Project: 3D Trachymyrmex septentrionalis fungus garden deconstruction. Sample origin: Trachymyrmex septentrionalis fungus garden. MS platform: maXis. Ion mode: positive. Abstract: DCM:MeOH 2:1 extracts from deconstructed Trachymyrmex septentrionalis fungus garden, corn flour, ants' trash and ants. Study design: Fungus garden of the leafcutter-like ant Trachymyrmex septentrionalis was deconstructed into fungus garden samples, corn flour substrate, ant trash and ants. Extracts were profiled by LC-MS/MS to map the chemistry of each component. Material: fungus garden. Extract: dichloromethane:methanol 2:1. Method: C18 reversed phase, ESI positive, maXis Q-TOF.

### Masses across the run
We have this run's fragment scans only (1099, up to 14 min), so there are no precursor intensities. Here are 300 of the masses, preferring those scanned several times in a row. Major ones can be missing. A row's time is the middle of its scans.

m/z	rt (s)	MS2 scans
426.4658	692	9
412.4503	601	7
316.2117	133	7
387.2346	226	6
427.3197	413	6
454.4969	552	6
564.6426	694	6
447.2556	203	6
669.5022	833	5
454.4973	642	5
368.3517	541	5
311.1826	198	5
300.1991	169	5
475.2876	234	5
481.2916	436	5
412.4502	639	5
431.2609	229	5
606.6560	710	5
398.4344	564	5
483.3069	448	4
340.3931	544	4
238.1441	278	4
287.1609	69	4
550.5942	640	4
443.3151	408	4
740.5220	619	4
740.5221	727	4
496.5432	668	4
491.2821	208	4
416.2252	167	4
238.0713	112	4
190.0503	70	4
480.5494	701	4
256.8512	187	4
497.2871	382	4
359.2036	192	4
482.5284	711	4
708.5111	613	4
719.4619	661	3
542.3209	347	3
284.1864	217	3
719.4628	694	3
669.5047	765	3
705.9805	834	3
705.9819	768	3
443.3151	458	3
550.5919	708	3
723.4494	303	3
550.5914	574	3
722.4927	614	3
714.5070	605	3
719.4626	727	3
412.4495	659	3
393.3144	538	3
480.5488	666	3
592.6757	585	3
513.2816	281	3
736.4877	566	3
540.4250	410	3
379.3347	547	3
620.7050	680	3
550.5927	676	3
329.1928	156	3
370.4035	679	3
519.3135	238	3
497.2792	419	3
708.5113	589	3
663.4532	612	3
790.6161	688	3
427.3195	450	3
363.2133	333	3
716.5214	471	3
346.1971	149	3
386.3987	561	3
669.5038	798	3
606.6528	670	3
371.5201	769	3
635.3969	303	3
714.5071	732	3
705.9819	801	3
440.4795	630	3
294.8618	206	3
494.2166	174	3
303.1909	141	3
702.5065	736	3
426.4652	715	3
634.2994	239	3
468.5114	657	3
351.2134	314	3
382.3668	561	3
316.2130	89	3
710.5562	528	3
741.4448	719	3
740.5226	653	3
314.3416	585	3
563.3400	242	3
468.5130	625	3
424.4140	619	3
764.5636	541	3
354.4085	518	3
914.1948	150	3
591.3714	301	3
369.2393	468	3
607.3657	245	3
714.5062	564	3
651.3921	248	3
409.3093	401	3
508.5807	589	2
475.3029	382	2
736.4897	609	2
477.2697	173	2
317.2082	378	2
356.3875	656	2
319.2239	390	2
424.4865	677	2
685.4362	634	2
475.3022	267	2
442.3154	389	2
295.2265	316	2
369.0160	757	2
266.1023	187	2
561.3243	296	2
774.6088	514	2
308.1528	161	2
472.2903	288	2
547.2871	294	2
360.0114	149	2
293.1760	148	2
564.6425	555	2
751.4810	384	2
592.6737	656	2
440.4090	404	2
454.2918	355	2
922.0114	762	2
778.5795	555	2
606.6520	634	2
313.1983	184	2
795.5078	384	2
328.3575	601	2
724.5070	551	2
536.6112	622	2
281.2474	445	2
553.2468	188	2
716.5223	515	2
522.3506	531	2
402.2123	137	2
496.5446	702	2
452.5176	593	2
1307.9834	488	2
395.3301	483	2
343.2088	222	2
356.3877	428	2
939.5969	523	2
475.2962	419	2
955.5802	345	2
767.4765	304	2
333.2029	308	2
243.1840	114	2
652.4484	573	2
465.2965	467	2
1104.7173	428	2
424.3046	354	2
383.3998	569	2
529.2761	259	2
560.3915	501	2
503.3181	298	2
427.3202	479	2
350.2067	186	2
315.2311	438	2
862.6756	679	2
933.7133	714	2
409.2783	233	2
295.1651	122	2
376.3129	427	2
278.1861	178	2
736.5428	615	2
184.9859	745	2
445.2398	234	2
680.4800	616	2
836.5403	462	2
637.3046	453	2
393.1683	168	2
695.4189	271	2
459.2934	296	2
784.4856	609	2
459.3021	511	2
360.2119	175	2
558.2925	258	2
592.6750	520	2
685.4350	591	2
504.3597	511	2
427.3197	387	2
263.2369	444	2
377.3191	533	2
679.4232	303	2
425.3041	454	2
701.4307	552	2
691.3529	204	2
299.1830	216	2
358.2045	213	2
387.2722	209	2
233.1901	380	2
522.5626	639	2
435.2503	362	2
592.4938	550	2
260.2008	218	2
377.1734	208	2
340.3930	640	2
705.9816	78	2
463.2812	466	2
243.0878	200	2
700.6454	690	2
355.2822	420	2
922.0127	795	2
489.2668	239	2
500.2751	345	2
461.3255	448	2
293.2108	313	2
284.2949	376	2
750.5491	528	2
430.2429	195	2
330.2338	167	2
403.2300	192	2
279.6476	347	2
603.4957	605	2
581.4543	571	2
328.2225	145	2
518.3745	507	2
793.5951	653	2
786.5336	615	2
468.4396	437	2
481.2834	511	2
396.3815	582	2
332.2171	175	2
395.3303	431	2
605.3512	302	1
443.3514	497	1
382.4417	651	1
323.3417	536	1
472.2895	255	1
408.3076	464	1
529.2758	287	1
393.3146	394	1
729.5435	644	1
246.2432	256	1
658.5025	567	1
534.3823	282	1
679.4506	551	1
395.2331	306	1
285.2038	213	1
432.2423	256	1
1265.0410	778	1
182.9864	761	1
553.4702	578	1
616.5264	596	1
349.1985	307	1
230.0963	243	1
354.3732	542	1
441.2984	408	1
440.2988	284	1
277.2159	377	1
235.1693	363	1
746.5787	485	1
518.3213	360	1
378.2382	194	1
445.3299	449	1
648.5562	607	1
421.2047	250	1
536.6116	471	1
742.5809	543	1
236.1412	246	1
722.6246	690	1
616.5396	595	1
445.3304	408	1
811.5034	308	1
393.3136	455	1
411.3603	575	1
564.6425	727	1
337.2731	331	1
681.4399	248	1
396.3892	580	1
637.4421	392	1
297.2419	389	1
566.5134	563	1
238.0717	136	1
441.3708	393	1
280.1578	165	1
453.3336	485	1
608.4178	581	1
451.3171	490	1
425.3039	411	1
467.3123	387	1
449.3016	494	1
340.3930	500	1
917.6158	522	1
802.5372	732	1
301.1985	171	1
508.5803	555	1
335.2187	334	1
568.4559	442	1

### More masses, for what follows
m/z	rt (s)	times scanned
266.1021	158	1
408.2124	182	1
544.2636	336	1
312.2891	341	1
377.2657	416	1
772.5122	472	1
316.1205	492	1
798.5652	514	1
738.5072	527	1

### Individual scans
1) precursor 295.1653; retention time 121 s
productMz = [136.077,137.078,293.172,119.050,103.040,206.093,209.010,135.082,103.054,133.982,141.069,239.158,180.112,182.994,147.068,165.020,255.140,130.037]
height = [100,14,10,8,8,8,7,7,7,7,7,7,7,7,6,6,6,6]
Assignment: Tentatively H-Tyr-Leu-OH, CC(C)CC(NC(=O)C(N)Cc1ccc(O)cc1)C(=O)O or a related isomer (C15H22N2O4, [M+H]+). Class: Carboxylic acids and derivatives.
Annotated peaks: 103.040 C4H7O3+ (C11H16N2O lost); 103.054 C8H7+ (C7H16N2O4 lost); 119.050 C8H7O+ (C7H16N2O3 lost); 135.082 C9H11O+ (C6H12N2O3 lost); 136.077 C8H10NO+ (C7H13NO3 lost); 141.069 C11H9+; 165.020 C8H5O4+ (C7H18N2 lost)
Structure candidates for C15H22N2O4 [M+H]+, most likely first: H-Tyr-Leu-OH, CC(C)CC(NC(=O)C(N)Cc1ccc(O)cc1)C(=O)O: 0.17; none of these: 0.83

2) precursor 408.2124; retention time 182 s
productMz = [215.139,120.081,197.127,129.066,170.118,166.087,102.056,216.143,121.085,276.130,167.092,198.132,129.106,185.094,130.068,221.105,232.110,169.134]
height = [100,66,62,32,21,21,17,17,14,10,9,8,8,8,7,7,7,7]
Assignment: Tentatively Glu-Ile-Phe, CCC(C)C(NC(=O)C(N)CCC(=O)O)C(=O)NC(Cc1ccccc1)C(=O)O or a related isomer (C20H29N3O6, [M+H]+).
Annotated peaks: 120.081 C8H10N+; 129.066 C5H9N2O2+; 166.087 C9H12NO2+; 169.134 C9H17N2O+; 170.118 C9H16NO2+; 215.139 C10H19N2O3+ (C10H11NO3 lost)
Structure candidates for C20H29N3O6 [M+H]+, most likely first: Glu-Ile-Phe, CCC(C)C(NC(=O)C(N)CCC(=O)O)C(=O)NC(Cc1ccccc1)C(=O)O: 0.22; Glu-Leu-Phe, CC(C)CC(NC(=O)C(N)CCC(=O)O)C(=O)NC(Cc1ccccc1)C(=O)O: 0.05; none of these: 0.73

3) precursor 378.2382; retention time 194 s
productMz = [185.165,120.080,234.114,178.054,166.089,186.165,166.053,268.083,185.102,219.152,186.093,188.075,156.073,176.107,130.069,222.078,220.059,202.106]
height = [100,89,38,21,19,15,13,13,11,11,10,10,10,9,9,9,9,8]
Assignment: Tentatively Val-Ile-Phe, CCC(C)C(NC(=O)C(N)C(C)C)C(=O)NC(Cc1ccccc1)C(=O)O or a related isomer (C20H31N3O4, [M+H]+).
Annotated peaks: 120.080 C8H10N+; 166.053 C11H6N2+•; 176.107 C11H14NO+; 185.165 C10H21N2O+ (C10H11NO3 lost); 186.093 C12H12NO+ (C8H20N2O3 lost); 234.114 C13H16NO3+ (C7H16N2O lost)
Structure candidates for C20H31N3O4 [M+H]+, most likely first: Val-Ile-Phe, CCC(C)C(NC(=O)C(N)C(C)C)C(=O)NC(Cc1ccccc1)C(=O)O: 0.14; Val-Leu-Phe, CC(C)CC(NC(=O)C(N)C(C)C)C(=O)NC(Cc1ccccc1)C(=O)O: 0.08; Leu-Val-Phe, CC(C)CC(N)C(=O)NC(C(=O)NC(Cc1ccccc1)C(=O)O)C(C)C: 0.07; Ile-Val-Phe, CCC(C)C(N)C(=O)NC(C(=O)NC(Cc1ccccc1)C(=O)O)C(C)C: 0.05; none of these: 0.66

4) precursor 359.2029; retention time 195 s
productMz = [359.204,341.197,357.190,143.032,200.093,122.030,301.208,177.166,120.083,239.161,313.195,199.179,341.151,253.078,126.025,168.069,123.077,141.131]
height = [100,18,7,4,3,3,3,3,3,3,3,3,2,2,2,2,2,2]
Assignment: Tentatively CC(C)(CCCCCc1sccc1CCCc1ccccc1)C(=O)O (C22H30O2S, [M+H]+).

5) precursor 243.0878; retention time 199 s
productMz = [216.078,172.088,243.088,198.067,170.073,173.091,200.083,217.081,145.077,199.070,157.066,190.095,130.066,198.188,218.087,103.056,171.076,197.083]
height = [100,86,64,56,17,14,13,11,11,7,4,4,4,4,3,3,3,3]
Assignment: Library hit: lumichrome; C12H10N4O2; [M+H]+; c12nc3cc(C)c(C)cc3nc1c(=O)[nH]c(=O)[nH]2.
Annotated peaks: 130.066 C9H8N+ (C3H3N3O2 lost); 145.077 C9H9N2+ (C3H2N2O2 lost); 170.073 C10H8N3+ (C2H3NO2 lost); 172.088 C10H10N3+ (C2HNO2 lost); 197.083 C11H9N4+ (CH2O2 lost); 198.067 C11H8N3O+ (CH3NO lost); 200.083 C11H10N3O+ (HNCO lost); 216.078 C11H10N3O2+ (HCN lost); 243.088 precursor

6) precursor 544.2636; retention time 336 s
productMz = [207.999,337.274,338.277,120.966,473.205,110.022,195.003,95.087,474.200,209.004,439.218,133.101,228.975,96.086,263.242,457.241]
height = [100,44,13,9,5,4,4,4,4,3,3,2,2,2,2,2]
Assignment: Probably LPS 18:2, C24H44NO9P, as [M+Na]+.
Annotated peaks: 110.022 C3H5NNaO2+; 195.003 C3H9NaO6P+; 207.999 C3H8NNaO6P+

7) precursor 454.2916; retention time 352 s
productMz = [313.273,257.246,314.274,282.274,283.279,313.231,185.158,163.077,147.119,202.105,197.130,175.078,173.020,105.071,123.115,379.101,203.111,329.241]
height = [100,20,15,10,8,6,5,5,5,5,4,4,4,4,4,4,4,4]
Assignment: [M+H]+ of LPE 16:0, C21H44NO7P (rule-based lipid annotation).
Annotated peaks: 105.071 C8H9+; 197.130 C8H22O3P+; 313.273 C19H37O3+ (C2H8NO4P lost)

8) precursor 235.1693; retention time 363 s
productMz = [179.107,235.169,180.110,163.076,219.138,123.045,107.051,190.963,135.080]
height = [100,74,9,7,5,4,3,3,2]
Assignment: C15H22O2, seen as [M+H]+; assigned to 3,5-Ditert-butyl-4-hydroxybenzaldehyde, CC(C)(C)c1cc(C=O)cc(C(C)(C)C)c1O.
Annotated peaks: 163.076 C10H11O2+ (C5H12 lost); 179.107 C11H15O2+ (*c1cc(C=O)cc(C(C)(C)C)c1O); 219.138 C14H19O2+ (CH4 lost); 235.169 precursor
Structure candidates for C15H22O2 [M+H]+, most likely first: 3,5-Ditert-butyl-4-hydroxybenzaldehyde, CC(C)(C)c1cc(C=O)cc(C(C)(C)C)c1O: 0.91; 3,5-Di-tert-butylsalicylaldehyde, CC(C)(C)c1cc(C=O)c(O)c(C(C)(C)C)c1: 0.05; none of these: 0.04

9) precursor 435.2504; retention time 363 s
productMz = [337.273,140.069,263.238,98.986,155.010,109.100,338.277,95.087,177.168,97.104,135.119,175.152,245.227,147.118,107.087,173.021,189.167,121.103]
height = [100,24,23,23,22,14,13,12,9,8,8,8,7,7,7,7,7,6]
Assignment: Probably LPA 18:2, C21H39O7P, as [M+H]+. A better scan would help confirm this.
Annotated peaks: 95.087 C7H11+; 147.118 C11H15+; 155.010 C3H8O5P+; 173.021 C3H10O6P+; 245.227 C18H29+; 263.238 C18H31O+ (C3H9O6P lost); 337.273 C21H37O3+ (H3PO4 lost)

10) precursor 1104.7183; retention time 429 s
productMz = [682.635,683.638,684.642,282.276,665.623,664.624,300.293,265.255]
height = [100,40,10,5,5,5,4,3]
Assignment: Tentatively MIPC-D (C24), CCCCCCCCCCCCCCCCCCCCCC(O)C(O)C(=O)NC(COP(=O)(O)OC1C(O)C(O)C(O)C(O)C1OC1OC(CO)C(O)C(O)C1O)C(O)C(O)CCCCCCCCCCCCCC or a related isomer (C54H106NO19P, [M+H]+).
Annotated peaks: 664.624 C42H82NO4+; 682.635 C42H84NO5+
Structure candidates for C54H106NO19P [M+H]+, most likely first: MIPC-D (C24), CCCCCCCCCCCCCCCCCCCCCC(O)C(O)C(=O)NC(COP(=O)(O)OC1C(O)C(O)C(O)C(O)C1OC1OC(CO)C(O)C(O)C1O)C(O)C(O)CCCCCCCCCCCCCC: 0.17; none of these: 0.83

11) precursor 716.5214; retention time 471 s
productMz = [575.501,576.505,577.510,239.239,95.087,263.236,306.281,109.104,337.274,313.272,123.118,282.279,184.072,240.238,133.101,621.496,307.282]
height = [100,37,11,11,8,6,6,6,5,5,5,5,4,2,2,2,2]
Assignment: Lipid: PE 34:2 (C39H74NO8P, [M+H]+).
Annotated peaks: 123.118 C9H15+; 239.239 C16H31O+; 263.236 C18H31O+; 282.279 C18H36NO+; 306.281 C20H36NO+; 337.274 C21H37O3+; 575.501 C37H67O4+ (C2H8NO4P lost)

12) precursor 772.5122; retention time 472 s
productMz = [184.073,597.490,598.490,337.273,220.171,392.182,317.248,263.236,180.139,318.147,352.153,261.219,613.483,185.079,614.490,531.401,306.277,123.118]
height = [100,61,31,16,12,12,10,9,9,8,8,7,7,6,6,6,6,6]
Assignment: Probably PS 35:3, C41H74NO10P, as [M+H]+.
Annotated peaks: 180.139 C11H18NO+; 184.073 C5H15NO4P+; 220.171 C14H22NO+; 263.236 C18H31O+; 317.248 C21H33O2+; 318.147 C14H25NO5P+; 337.273 C21H37O3+; 531.401 C33H56O3P+; 614.490 C35H69NO5P+ (C6H6O5 lost)

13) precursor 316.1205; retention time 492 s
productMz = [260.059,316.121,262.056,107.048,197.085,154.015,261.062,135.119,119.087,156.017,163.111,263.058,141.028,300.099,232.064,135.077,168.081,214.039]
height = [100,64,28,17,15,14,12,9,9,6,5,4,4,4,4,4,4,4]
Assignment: Tentatively Bumetrizole, Cc1cc(-n2nc3ccc(Cl)cc3n2)c(O)c(C(C)(C)C)c1 (C17H18ClN3O, [M+H]+). Class: Azoles. A better scan would help confirm this.
Annotated peaks: 119.087 C9H11+ (C8H8ClN3O lost); 197.085 C10H14ClN2+ (C7H5NO lost); 232.064 C12H11ClN3+ (C5H8O lost); 260.059 C13H11ClN3O+ (C4H8 lost); 316.121 precursor
Structure candidates for C17H18ClN3O [M+H]+, most likely first: Bumetrizole, Cc1cc(-n2nc3ccc(Cl)cc3n2)c(O)c(C(C)(C)C)c1: 0.56; none of these: 0.44

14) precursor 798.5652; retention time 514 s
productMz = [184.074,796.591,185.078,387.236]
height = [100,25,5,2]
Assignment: [M+H]+ of PC 36:4;O, C44H80NO9P.
Annotated peaks: 184.074 C5H15NO4P+

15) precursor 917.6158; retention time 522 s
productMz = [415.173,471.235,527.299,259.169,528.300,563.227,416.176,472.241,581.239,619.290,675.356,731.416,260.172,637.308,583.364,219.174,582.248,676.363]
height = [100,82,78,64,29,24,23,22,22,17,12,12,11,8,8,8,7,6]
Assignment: Likely CC(C)(C)c1cc(CCC(=O)OCC(CO)(COC(=O)CCc2cc(C(C)(C)C)c(O)c(C(C)(C)C)c2)COC(=O)CCc2cc(C(C)(C)C)c(O)c(C(C)(C)C)c2)cc(C(C)(C)C)c1O (C56H84O10, [M+H]+).
Annotated peaks: 219.174 C15H23O+ (*Cc1cc(C(C)(C)C)c(O)c(C(C)(C)C)c1); 259.169 C17H23O2+; 415.173 C30H23O2+; 471.235 C34H31O2+; 527.299 C31H43O7+; 563.227 C32H35O9+; 581.239 C32H37O10+; 583.364 C35H51O7+; 619.290 C36H43O9+; 675.356 C40H51O9+; 731.416 C44H59O9+ (C12H26O lost)
Structure candidates for C56H84O10 [M+H]+, most likely first: CC(C)(C)c1cc(CCC(=O)OCC(CO)(COC(=O)CCc2cc(C(C)(C)C)c(O)c(C(C)(C)C)c2)COC(=O)CCc2cc(C(C)(C)C)c(O)c(C(C)(C)C)c2)cc(C(C)(C)C)c1O: 0.73; none of these: 0.27

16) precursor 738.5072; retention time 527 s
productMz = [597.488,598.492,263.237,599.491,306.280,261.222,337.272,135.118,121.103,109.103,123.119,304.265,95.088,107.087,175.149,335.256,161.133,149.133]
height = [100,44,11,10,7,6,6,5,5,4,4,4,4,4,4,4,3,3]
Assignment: [M+H]+ of PE 36:5, C41H72NO8P (rule-based lipid annotation).
Annotated peaks: 135.118 C10H15+; 261.222 C18H29O+; 263.237 C18H31O+; 304.265 C20H34NO+; 306.280 C20H36NO+

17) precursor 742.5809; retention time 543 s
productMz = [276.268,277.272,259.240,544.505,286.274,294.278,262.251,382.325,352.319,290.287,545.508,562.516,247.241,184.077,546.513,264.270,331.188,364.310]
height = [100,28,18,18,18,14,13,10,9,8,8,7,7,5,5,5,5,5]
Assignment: [M+H]+ of HexCer 36:2;O3, C42H79NO9.
Annotated peaks: 184.077 C12H10NO+; 247.241 C18H31+; 264.270 C18H34N+; 276.268 C19H34N+; 286.274 C17H36NO2+; 290.287 C20H36N+; 294.278 C19H36NO+; 382.325 C27H42O+•; 546.513 C32H68NO5+ (C10H12O4 lost)

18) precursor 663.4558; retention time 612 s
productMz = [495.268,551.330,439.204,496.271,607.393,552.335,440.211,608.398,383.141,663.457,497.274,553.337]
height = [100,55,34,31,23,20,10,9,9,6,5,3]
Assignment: [M+H]+, C42H63O4P, CC(C)(C)c1ccc(OP(=O)(Oc2ccc(C(C)(C)C)cc2C(C)(C)C)Oc2ccc(C(C)(C)C)cc2C(C)(C)C)c(C(C)(C)C)c1, Tris(2,4-di-tert-butylphenyl)phosphate [level 2].
Annotated peaks: 383.141 C22H24O4P+; 439.204 C26H32O4P+; 495.268 C30H40O4P+ (C12H24 lost); 551.330 C34H48O4P+ (C8H16 lost); 607.393 C38H56O4P+ (C4H8 lost); 663.457 precursor

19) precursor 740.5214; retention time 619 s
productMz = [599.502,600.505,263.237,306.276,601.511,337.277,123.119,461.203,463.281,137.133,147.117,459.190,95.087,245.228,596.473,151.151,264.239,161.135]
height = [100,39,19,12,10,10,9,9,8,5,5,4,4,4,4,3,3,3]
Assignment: Fragments are those of a phosphatidylethanolamine. Mass fits PE 36:4, C41H74NO8P, as [M+H]+.
Annotated peaks: 95.087 C7H11+; 137.133 C10H17+; 147.117 C11H15+; 263.237 C18H31O+; 337.277 C21H37O3+; 463.281 C23H44O7P+; 599.502 C39H67O4+ (C2H8NO4P lost)

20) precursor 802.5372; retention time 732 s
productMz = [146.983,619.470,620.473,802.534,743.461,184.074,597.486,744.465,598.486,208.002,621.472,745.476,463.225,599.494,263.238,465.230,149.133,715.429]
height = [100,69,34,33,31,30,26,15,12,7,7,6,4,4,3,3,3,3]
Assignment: [M+Na]+ of PC 36:5, C44H78NO8P.
Annotated peaks: 146.983 C2H5NaO4P+; 743.461 C41H69NaO8P+ (C3H9N lost); 745.476 C41H71NaO8P+ (C3H7N lost); 802.534 precursor

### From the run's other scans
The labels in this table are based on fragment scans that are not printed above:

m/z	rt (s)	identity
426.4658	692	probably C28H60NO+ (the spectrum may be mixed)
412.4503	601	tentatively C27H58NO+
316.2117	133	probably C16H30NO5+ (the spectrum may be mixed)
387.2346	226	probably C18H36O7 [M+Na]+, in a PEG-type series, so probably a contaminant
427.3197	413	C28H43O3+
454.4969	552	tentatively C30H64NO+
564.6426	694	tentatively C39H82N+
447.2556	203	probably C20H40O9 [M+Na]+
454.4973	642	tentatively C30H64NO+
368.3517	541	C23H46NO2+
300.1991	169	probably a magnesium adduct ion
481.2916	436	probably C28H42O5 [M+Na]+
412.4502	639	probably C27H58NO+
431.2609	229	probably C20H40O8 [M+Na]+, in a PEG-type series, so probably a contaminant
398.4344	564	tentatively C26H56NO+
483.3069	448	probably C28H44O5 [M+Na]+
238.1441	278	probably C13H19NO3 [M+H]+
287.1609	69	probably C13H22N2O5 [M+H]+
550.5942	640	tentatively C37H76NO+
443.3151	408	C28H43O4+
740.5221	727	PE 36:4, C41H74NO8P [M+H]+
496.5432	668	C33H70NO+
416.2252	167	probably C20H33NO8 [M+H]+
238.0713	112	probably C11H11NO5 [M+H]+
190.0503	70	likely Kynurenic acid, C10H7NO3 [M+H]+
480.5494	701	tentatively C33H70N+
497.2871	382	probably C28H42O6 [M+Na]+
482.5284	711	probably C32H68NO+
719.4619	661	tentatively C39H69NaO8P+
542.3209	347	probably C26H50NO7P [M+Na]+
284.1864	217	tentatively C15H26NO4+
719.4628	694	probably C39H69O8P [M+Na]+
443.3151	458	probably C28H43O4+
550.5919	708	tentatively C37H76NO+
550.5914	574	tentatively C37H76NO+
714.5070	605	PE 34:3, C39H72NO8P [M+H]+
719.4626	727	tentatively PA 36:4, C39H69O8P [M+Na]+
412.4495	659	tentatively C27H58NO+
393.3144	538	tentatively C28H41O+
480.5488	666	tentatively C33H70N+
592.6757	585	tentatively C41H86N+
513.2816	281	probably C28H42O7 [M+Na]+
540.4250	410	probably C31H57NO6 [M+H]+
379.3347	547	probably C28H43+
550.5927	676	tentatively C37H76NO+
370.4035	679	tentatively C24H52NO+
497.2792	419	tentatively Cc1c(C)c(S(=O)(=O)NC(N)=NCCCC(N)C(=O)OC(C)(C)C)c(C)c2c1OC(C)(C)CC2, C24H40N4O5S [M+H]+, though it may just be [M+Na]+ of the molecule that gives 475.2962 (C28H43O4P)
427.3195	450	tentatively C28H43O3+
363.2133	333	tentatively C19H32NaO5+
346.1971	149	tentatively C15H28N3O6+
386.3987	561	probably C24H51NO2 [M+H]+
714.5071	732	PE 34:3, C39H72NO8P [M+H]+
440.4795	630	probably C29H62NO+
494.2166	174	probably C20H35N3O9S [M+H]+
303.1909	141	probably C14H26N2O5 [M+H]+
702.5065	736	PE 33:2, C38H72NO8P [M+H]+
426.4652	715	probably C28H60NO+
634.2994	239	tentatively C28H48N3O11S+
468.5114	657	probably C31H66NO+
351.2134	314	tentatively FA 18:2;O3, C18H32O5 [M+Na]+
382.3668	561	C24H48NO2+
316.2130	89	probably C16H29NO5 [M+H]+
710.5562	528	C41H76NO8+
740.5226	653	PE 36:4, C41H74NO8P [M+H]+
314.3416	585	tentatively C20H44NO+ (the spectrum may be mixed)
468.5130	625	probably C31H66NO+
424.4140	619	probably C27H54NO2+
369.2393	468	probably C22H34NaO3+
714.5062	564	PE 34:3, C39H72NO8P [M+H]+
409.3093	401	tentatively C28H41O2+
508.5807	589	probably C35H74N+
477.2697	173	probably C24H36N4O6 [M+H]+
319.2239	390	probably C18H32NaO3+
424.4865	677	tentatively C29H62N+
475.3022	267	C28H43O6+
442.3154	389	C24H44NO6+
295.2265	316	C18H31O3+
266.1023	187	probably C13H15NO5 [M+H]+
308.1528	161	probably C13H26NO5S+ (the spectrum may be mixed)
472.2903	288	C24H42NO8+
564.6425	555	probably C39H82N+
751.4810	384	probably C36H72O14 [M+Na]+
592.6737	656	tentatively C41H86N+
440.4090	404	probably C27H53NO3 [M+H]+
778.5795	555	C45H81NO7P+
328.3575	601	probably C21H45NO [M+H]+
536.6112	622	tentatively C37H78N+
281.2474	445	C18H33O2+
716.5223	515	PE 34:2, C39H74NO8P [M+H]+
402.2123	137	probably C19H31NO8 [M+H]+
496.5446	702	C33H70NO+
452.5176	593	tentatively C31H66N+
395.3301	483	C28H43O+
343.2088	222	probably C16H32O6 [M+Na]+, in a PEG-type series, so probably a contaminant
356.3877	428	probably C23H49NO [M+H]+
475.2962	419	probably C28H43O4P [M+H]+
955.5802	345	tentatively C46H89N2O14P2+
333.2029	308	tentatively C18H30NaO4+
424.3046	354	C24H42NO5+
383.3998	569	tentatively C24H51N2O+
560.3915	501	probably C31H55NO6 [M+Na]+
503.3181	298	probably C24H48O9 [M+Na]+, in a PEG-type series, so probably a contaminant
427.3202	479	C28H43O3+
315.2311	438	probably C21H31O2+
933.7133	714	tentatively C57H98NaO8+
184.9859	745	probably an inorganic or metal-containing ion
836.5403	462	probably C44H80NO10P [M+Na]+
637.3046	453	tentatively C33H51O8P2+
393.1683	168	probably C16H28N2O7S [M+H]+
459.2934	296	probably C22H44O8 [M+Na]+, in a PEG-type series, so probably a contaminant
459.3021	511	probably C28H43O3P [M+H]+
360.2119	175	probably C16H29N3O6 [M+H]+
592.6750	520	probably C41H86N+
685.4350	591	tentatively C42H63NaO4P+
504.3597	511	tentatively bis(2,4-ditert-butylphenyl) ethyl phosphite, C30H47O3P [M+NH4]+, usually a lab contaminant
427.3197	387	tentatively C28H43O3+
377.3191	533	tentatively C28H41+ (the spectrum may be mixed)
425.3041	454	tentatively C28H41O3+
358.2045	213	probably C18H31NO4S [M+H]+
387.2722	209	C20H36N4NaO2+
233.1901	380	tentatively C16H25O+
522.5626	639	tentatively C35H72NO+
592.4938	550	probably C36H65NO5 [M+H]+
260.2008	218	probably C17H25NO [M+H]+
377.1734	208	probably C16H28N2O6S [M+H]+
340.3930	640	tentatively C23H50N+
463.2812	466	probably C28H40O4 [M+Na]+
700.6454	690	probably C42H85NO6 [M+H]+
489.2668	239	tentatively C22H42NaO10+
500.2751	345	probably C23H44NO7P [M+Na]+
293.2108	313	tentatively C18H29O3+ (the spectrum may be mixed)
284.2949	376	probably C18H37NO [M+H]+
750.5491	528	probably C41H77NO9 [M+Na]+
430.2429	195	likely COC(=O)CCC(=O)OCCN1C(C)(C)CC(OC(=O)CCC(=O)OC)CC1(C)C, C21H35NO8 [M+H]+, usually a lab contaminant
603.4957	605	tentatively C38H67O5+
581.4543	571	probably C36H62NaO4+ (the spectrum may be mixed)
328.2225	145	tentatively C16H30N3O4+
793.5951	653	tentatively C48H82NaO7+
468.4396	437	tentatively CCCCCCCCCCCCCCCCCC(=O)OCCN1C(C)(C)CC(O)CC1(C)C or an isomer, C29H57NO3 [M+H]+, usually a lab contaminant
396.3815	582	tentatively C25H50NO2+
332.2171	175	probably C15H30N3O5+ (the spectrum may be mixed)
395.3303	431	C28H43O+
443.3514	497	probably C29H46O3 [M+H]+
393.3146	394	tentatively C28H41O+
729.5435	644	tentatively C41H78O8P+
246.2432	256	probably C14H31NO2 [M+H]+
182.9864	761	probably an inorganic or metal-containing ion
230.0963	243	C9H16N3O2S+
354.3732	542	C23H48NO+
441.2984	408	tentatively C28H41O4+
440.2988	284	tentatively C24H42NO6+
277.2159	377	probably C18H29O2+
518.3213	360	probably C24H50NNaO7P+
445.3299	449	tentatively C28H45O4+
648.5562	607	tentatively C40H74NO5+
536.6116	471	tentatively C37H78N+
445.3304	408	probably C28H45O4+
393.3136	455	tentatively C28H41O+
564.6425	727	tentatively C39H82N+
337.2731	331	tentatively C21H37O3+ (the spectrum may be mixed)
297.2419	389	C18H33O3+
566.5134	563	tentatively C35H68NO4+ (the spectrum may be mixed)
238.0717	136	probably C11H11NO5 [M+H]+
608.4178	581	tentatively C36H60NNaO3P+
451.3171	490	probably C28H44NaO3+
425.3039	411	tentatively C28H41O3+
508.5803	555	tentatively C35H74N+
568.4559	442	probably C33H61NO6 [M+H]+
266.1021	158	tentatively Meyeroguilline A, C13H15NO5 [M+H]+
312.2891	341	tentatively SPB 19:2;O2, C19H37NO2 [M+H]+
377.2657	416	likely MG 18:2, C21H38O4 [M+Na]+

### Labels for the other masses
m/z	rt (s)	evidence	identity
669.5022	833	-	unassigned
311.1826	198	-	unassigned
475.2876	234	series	likely a PEG-type polymer or detergent, one of a series 44.026 Da apart in neutral mass
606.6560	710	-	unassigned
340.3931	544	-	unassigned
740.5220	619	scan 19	PE 36:4, C41H74NO8P [M+H]+
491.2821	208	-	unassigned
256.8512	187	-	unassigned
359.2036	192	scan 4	tentatively CC(C)(CCCCCc1sccc1CCCc1ccccc1)C(=O)O, C22H30O2S [M+H]+
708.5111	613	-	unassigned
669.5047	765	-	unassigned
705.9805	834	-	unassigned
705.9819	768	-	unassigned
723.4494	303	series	likely a PEG-type polymer or detergent, one of a series 44.026 Da apart in neutral mass
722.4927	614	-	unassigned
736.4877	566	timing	probably [M+Na]+ of the molecule that gives 714.5062 (PE 34:3)
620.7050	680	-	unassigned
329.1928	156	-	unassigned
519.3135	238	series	likely a PEG-type polymer or detergent, one of a series 44.026 Da apart in neutral mass
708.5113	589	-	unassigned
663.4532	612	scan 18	putatively Tris(2,4-di-tert-butylphenyl)phosphate, C42H63O4P [M+H]+, usually a lab contaminant
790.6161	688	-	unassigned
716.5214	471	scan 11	PE 34:2, C39H74NO8P [M+H]+
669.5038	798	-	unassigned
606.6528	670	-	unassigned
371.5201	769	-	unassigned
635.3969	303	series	likely a PEG-type polymer or detergent, one of a series 44.026 Da apart in neutral mass
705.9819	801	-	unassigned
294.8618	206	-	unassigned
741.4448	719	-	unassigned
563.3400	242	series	likely a PEG-type polymer or detergent, one of a series 44.026 Da apart in neutral mass
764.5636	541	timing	probably [M+Na]+ of the molecule that gives 742.5809 (HexCer 36:2;O3)
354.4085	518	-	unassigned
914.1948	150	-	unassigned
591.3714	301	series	likely a PEG-type polymer or detergent, one of a series 44.026 Da apart in neutral mass
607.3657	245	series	likely a PEG-type polymer or detergent, one of a series 44.026 Da apart in neutral mass
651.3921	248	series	likely a PEG-type polymer or detergent, one of a series 44.026 Da apart in neutral mass
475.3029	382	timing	probably [M+H]+ of the molecule that gives 497.2871 (C28H42O6)
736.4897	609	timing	probably [M+Na]+ of the molecule that gives 714.5070 (PE 34:3)
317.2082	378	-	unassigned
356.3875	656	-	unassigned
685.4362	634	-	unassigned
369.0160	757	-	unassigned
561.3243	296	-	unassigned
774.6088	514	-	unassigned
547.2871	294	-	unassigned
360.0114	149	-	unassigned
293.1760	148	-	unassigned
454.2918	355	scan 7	LPE 16:0, C21H44NO7P [M+H]+
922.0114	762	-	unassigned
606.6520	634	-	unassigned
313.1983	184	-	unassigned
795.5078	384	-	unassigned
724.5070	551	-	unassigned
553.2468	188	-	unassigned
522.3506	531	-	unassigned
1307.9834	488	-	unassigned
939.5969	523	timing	probably [M+Na]+ of the molecule that gives 917.6158 (C56H84O10), usually a lab contaminant
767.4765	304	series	likely a PEG-type polymer or detergent, one of a series 44.026 Da apart in neutral mass
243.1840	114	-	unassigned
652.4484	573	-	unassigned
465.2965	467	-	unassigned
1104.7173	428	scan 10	tentatively MIPC-D (C24) or an isomer, C54H106NO19P [M+H]+
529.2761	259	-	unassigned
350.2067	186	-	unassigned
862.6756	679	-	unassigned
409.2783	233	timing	probably [M+H]+ of the molecule that gives 431.2609 (C20H40O8), in a PEG-type series, so probably a contaminant
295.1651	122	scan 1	tentatively H-Tyr-Leu-OH or an isomer, C15H22N2O4 [M+H]+
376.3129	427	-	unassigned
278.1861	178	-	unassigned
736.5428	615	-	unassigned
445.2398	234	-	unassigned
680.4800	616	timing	probably [M+NH4]+ of the molecule that gives 663.4532 (putatively Tris(2,4-di-tert-butylphenyl)phosphate), usually a lab contaminant
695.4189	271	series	likely a PEG-type polymer or detergent, one of a series 44.026 Da apart in neutral mass
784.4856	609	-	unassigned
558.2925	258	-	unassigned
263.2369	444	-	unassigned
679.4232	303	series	likely a PEG-type polymer or detergent, one of a series 44.026 Da apart in neutral mass
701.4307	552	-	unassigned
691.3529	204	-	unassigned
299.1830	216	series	likely a PEG-type polymer or detergent, one of a series 44.026 Da apart in neutral mass
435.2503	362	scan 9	likely LPA 18:2, C21H39O7P [M+H]+
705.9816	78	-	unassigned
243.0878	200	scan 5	putatively lumichrome, C12H10N4O2 [M+H]+
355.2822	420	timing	probably [M+H]+ of the molecule that gives 377.2657 (likely MG 18:2)
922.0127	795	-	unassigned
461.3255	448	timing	probably [M+H]+ of the molecule that gives 483.3069 (C28H44O5)
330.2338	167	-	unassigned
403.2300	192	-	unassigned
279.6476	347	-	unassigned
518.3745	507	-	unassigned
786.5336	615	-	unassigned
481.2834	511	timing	probably [M+Na]+ of the molecule that gives 459.3021 (C28H43O3P)
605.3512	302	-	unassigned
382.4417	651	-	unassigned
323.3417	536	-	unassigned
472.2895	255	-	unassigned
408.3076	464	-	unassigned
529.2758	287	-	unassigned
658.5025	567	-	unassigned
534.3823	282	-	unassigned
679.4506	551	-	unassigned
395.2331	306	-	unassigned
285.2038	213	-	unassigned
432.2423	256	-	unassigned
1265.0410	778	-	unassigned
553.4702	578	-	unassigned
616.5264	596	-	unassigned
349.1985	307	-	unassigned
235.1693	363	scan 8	3,5-Ditert-butyl-4-hydroxybenzaldehyde, C15H22O2 [M+H]+, usually a lab contaminant
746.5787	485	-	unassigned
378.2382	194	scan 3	tentatively Val-Ile-Phe or an isomer, C20H31N3O4 [M+H]+
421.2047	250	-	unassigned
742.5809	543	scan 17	HexCer 36:2;O3, C42H79NO9 [M+H]+
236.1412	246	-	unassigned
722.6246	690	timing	probably [M+Na]+ of the molecule that gives 700.6454 (C42H85NO6)
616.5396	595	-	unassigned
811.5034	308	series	likely a PEG-type polymer or detergent, one of a series 44.026 Da apart in neutral mass
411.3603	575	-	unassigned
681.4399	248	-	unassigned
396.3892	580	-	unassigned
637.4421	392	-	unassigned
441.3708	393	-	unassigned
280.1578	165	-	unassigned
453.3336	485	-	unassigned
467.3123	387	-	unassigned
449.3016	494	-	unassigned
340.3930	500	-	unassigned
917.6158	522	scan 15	likely CC(C)(C)c1cc(CCC(=O)OCC(CO)(COC(=O)CCc2cc(C(C)(C)C)c(O)c(C(C)(C)C)c2)COC(=O)CCc2cc(C(C)(C)C)c(O)c(C(C)(C)C)c2)cc(C(C)(C)C)c1O, C56H84O10 [M+H]+, usually a lab contaminant
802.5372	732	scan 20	PC 36:5, C44H78NO8P [M+Na]+
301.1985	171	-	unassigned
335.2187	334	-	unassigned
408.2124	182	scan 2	tentatively Glu-Ile-Phe or an isomer, C20H29N3O6 [M+H]+
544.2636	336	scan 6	likely LPS 18:2, C24H44NO9P [M+Na]+
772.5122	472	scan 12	likely PS 35:3, C41H74NO10P [M+H]+
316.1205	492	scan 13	tentatively Bumetrizole, C17H18ClN3O [M+H]+, usually a lab contaminant
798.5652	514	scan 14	PC 36:4;O, C44H80NO9P [M+H]+
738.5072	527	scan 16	PE 36:5, C41H72NO8P [M+H]+

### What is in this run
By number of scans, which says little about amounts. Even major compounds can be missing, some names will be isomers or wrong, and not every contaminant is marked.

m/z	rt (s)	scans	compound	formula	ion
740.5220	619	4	PE 36:4	C41H74NO8P	[M+H]+
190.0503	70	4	likely Kynurenic acid	C10H7NO3	[M+H]+
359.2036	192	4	tentatively CC(C)(CCCCCc1sccc1CCCc1ccccc1)C(=O)O	C22H30O2S	[M+H]+
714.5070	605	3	PE 34:3	C39H72NO8P	[M+H]+
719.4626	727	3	tentatively PA 36:4	C39H69O8P	[M+Na]+
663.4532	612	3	putatively Tris(2,4-di-tert-butylphenyl)phosphate, usually a lab contaminant	C42H63O4P	[M+H]+
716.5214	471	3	PE 34:2	C39H74NO8P	[M+H]+
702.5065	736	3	PE 33:2	C38H72NO8P	[M+H]+
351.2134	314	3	tentatively FA 18:2;O3	C18H32O5	[M+Na]+
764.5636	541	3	HexCer 36:2;O3	C42H79NO9	probably [M+Na]+
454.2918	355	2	LPE 16:0	C21H44NO7P	[M+H]+
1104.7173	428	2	tentatively MIPC-D (C24) or an isomer	C54H106NO19P	[M+H]+
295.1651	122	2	tentatively H-Tyr-Leu-OH or an isomer	C15H22N2O4	[M+H]+
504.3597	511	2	tentatively bis(2,4-ditert-butylphenyl) ethyl phosphite, usually a lab contaminant	C30H47O3P	[M+NH4]+
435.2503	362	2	likely LPA 18:2	C21H39O7P	[M+H]+
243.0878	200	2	putatively lumichrome	C12H10N4O2	[M+H]+
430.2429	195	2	likely COC(=O)CCC(=O)OCCN1C(C)(C)CC(OC(=O)CCC(=O)OC)CC1(C)C, usually a lab contaminant	C21H35NO8	[M+H]+
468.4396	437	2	tentatively CCCCCCCCCCCCCCCCCC(=O)OCCN1C(C)(C)CC(O)CC1(C)C or an isomer, usually a lab contaminant	C29H57NO3	[M+H]+
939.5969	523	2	likely CC(C)(C)c1cc(CCC(=O)OCC(CO)(COC(=O)CCc2cc(C(C)(C)C)c(O)c(C(C)(C)C)c2)COC(=O)CCc2cc(C(C)(C)C)c(O)c(C(C)(C)C)c2)cc(C(C)(C)C)c1O, usually a lab contaminant	C56H84O10	probably [M+Na]+
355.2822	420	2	likely MG 18:2	C21H38O4	probably [M+H]+
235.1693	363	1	3,5-Ditert-butyl-4-hydroxybenzaldehyde, usually a lab contaminant	C15H22O2	[M+H]+
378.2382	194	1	tentatively Val-Ile-Phe or an isomer	C20H31N3O4	[M+H]+
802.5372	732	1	PC 36:5	C44H78NO8P	[M+Na]+
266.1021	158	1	tentatively Meyeroguilline A	C13H15NO5	[M+H]+
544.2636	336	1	likely LPS 18:2	C24H44NO9P	[M+Na]+
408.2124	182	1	tentatively Glu-Ile-Phe or an isomer	C20H29N3O6	[M+H]+
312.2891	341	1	tentatively SPB 19:2;O2	C19H37NO2	[M+H]+
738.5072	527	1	PE 36:5	C41H72NO8P	[M+H]+
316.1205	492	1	tentatively Bumetrizole, usually a lab contaminant	C17H18ClN3O	[M+H]+
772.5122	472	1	likely PS 35:3	C41H74NO10P	[M+H]+
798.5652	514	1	PC 36:4;O	C44H80NO9P	[M+H]+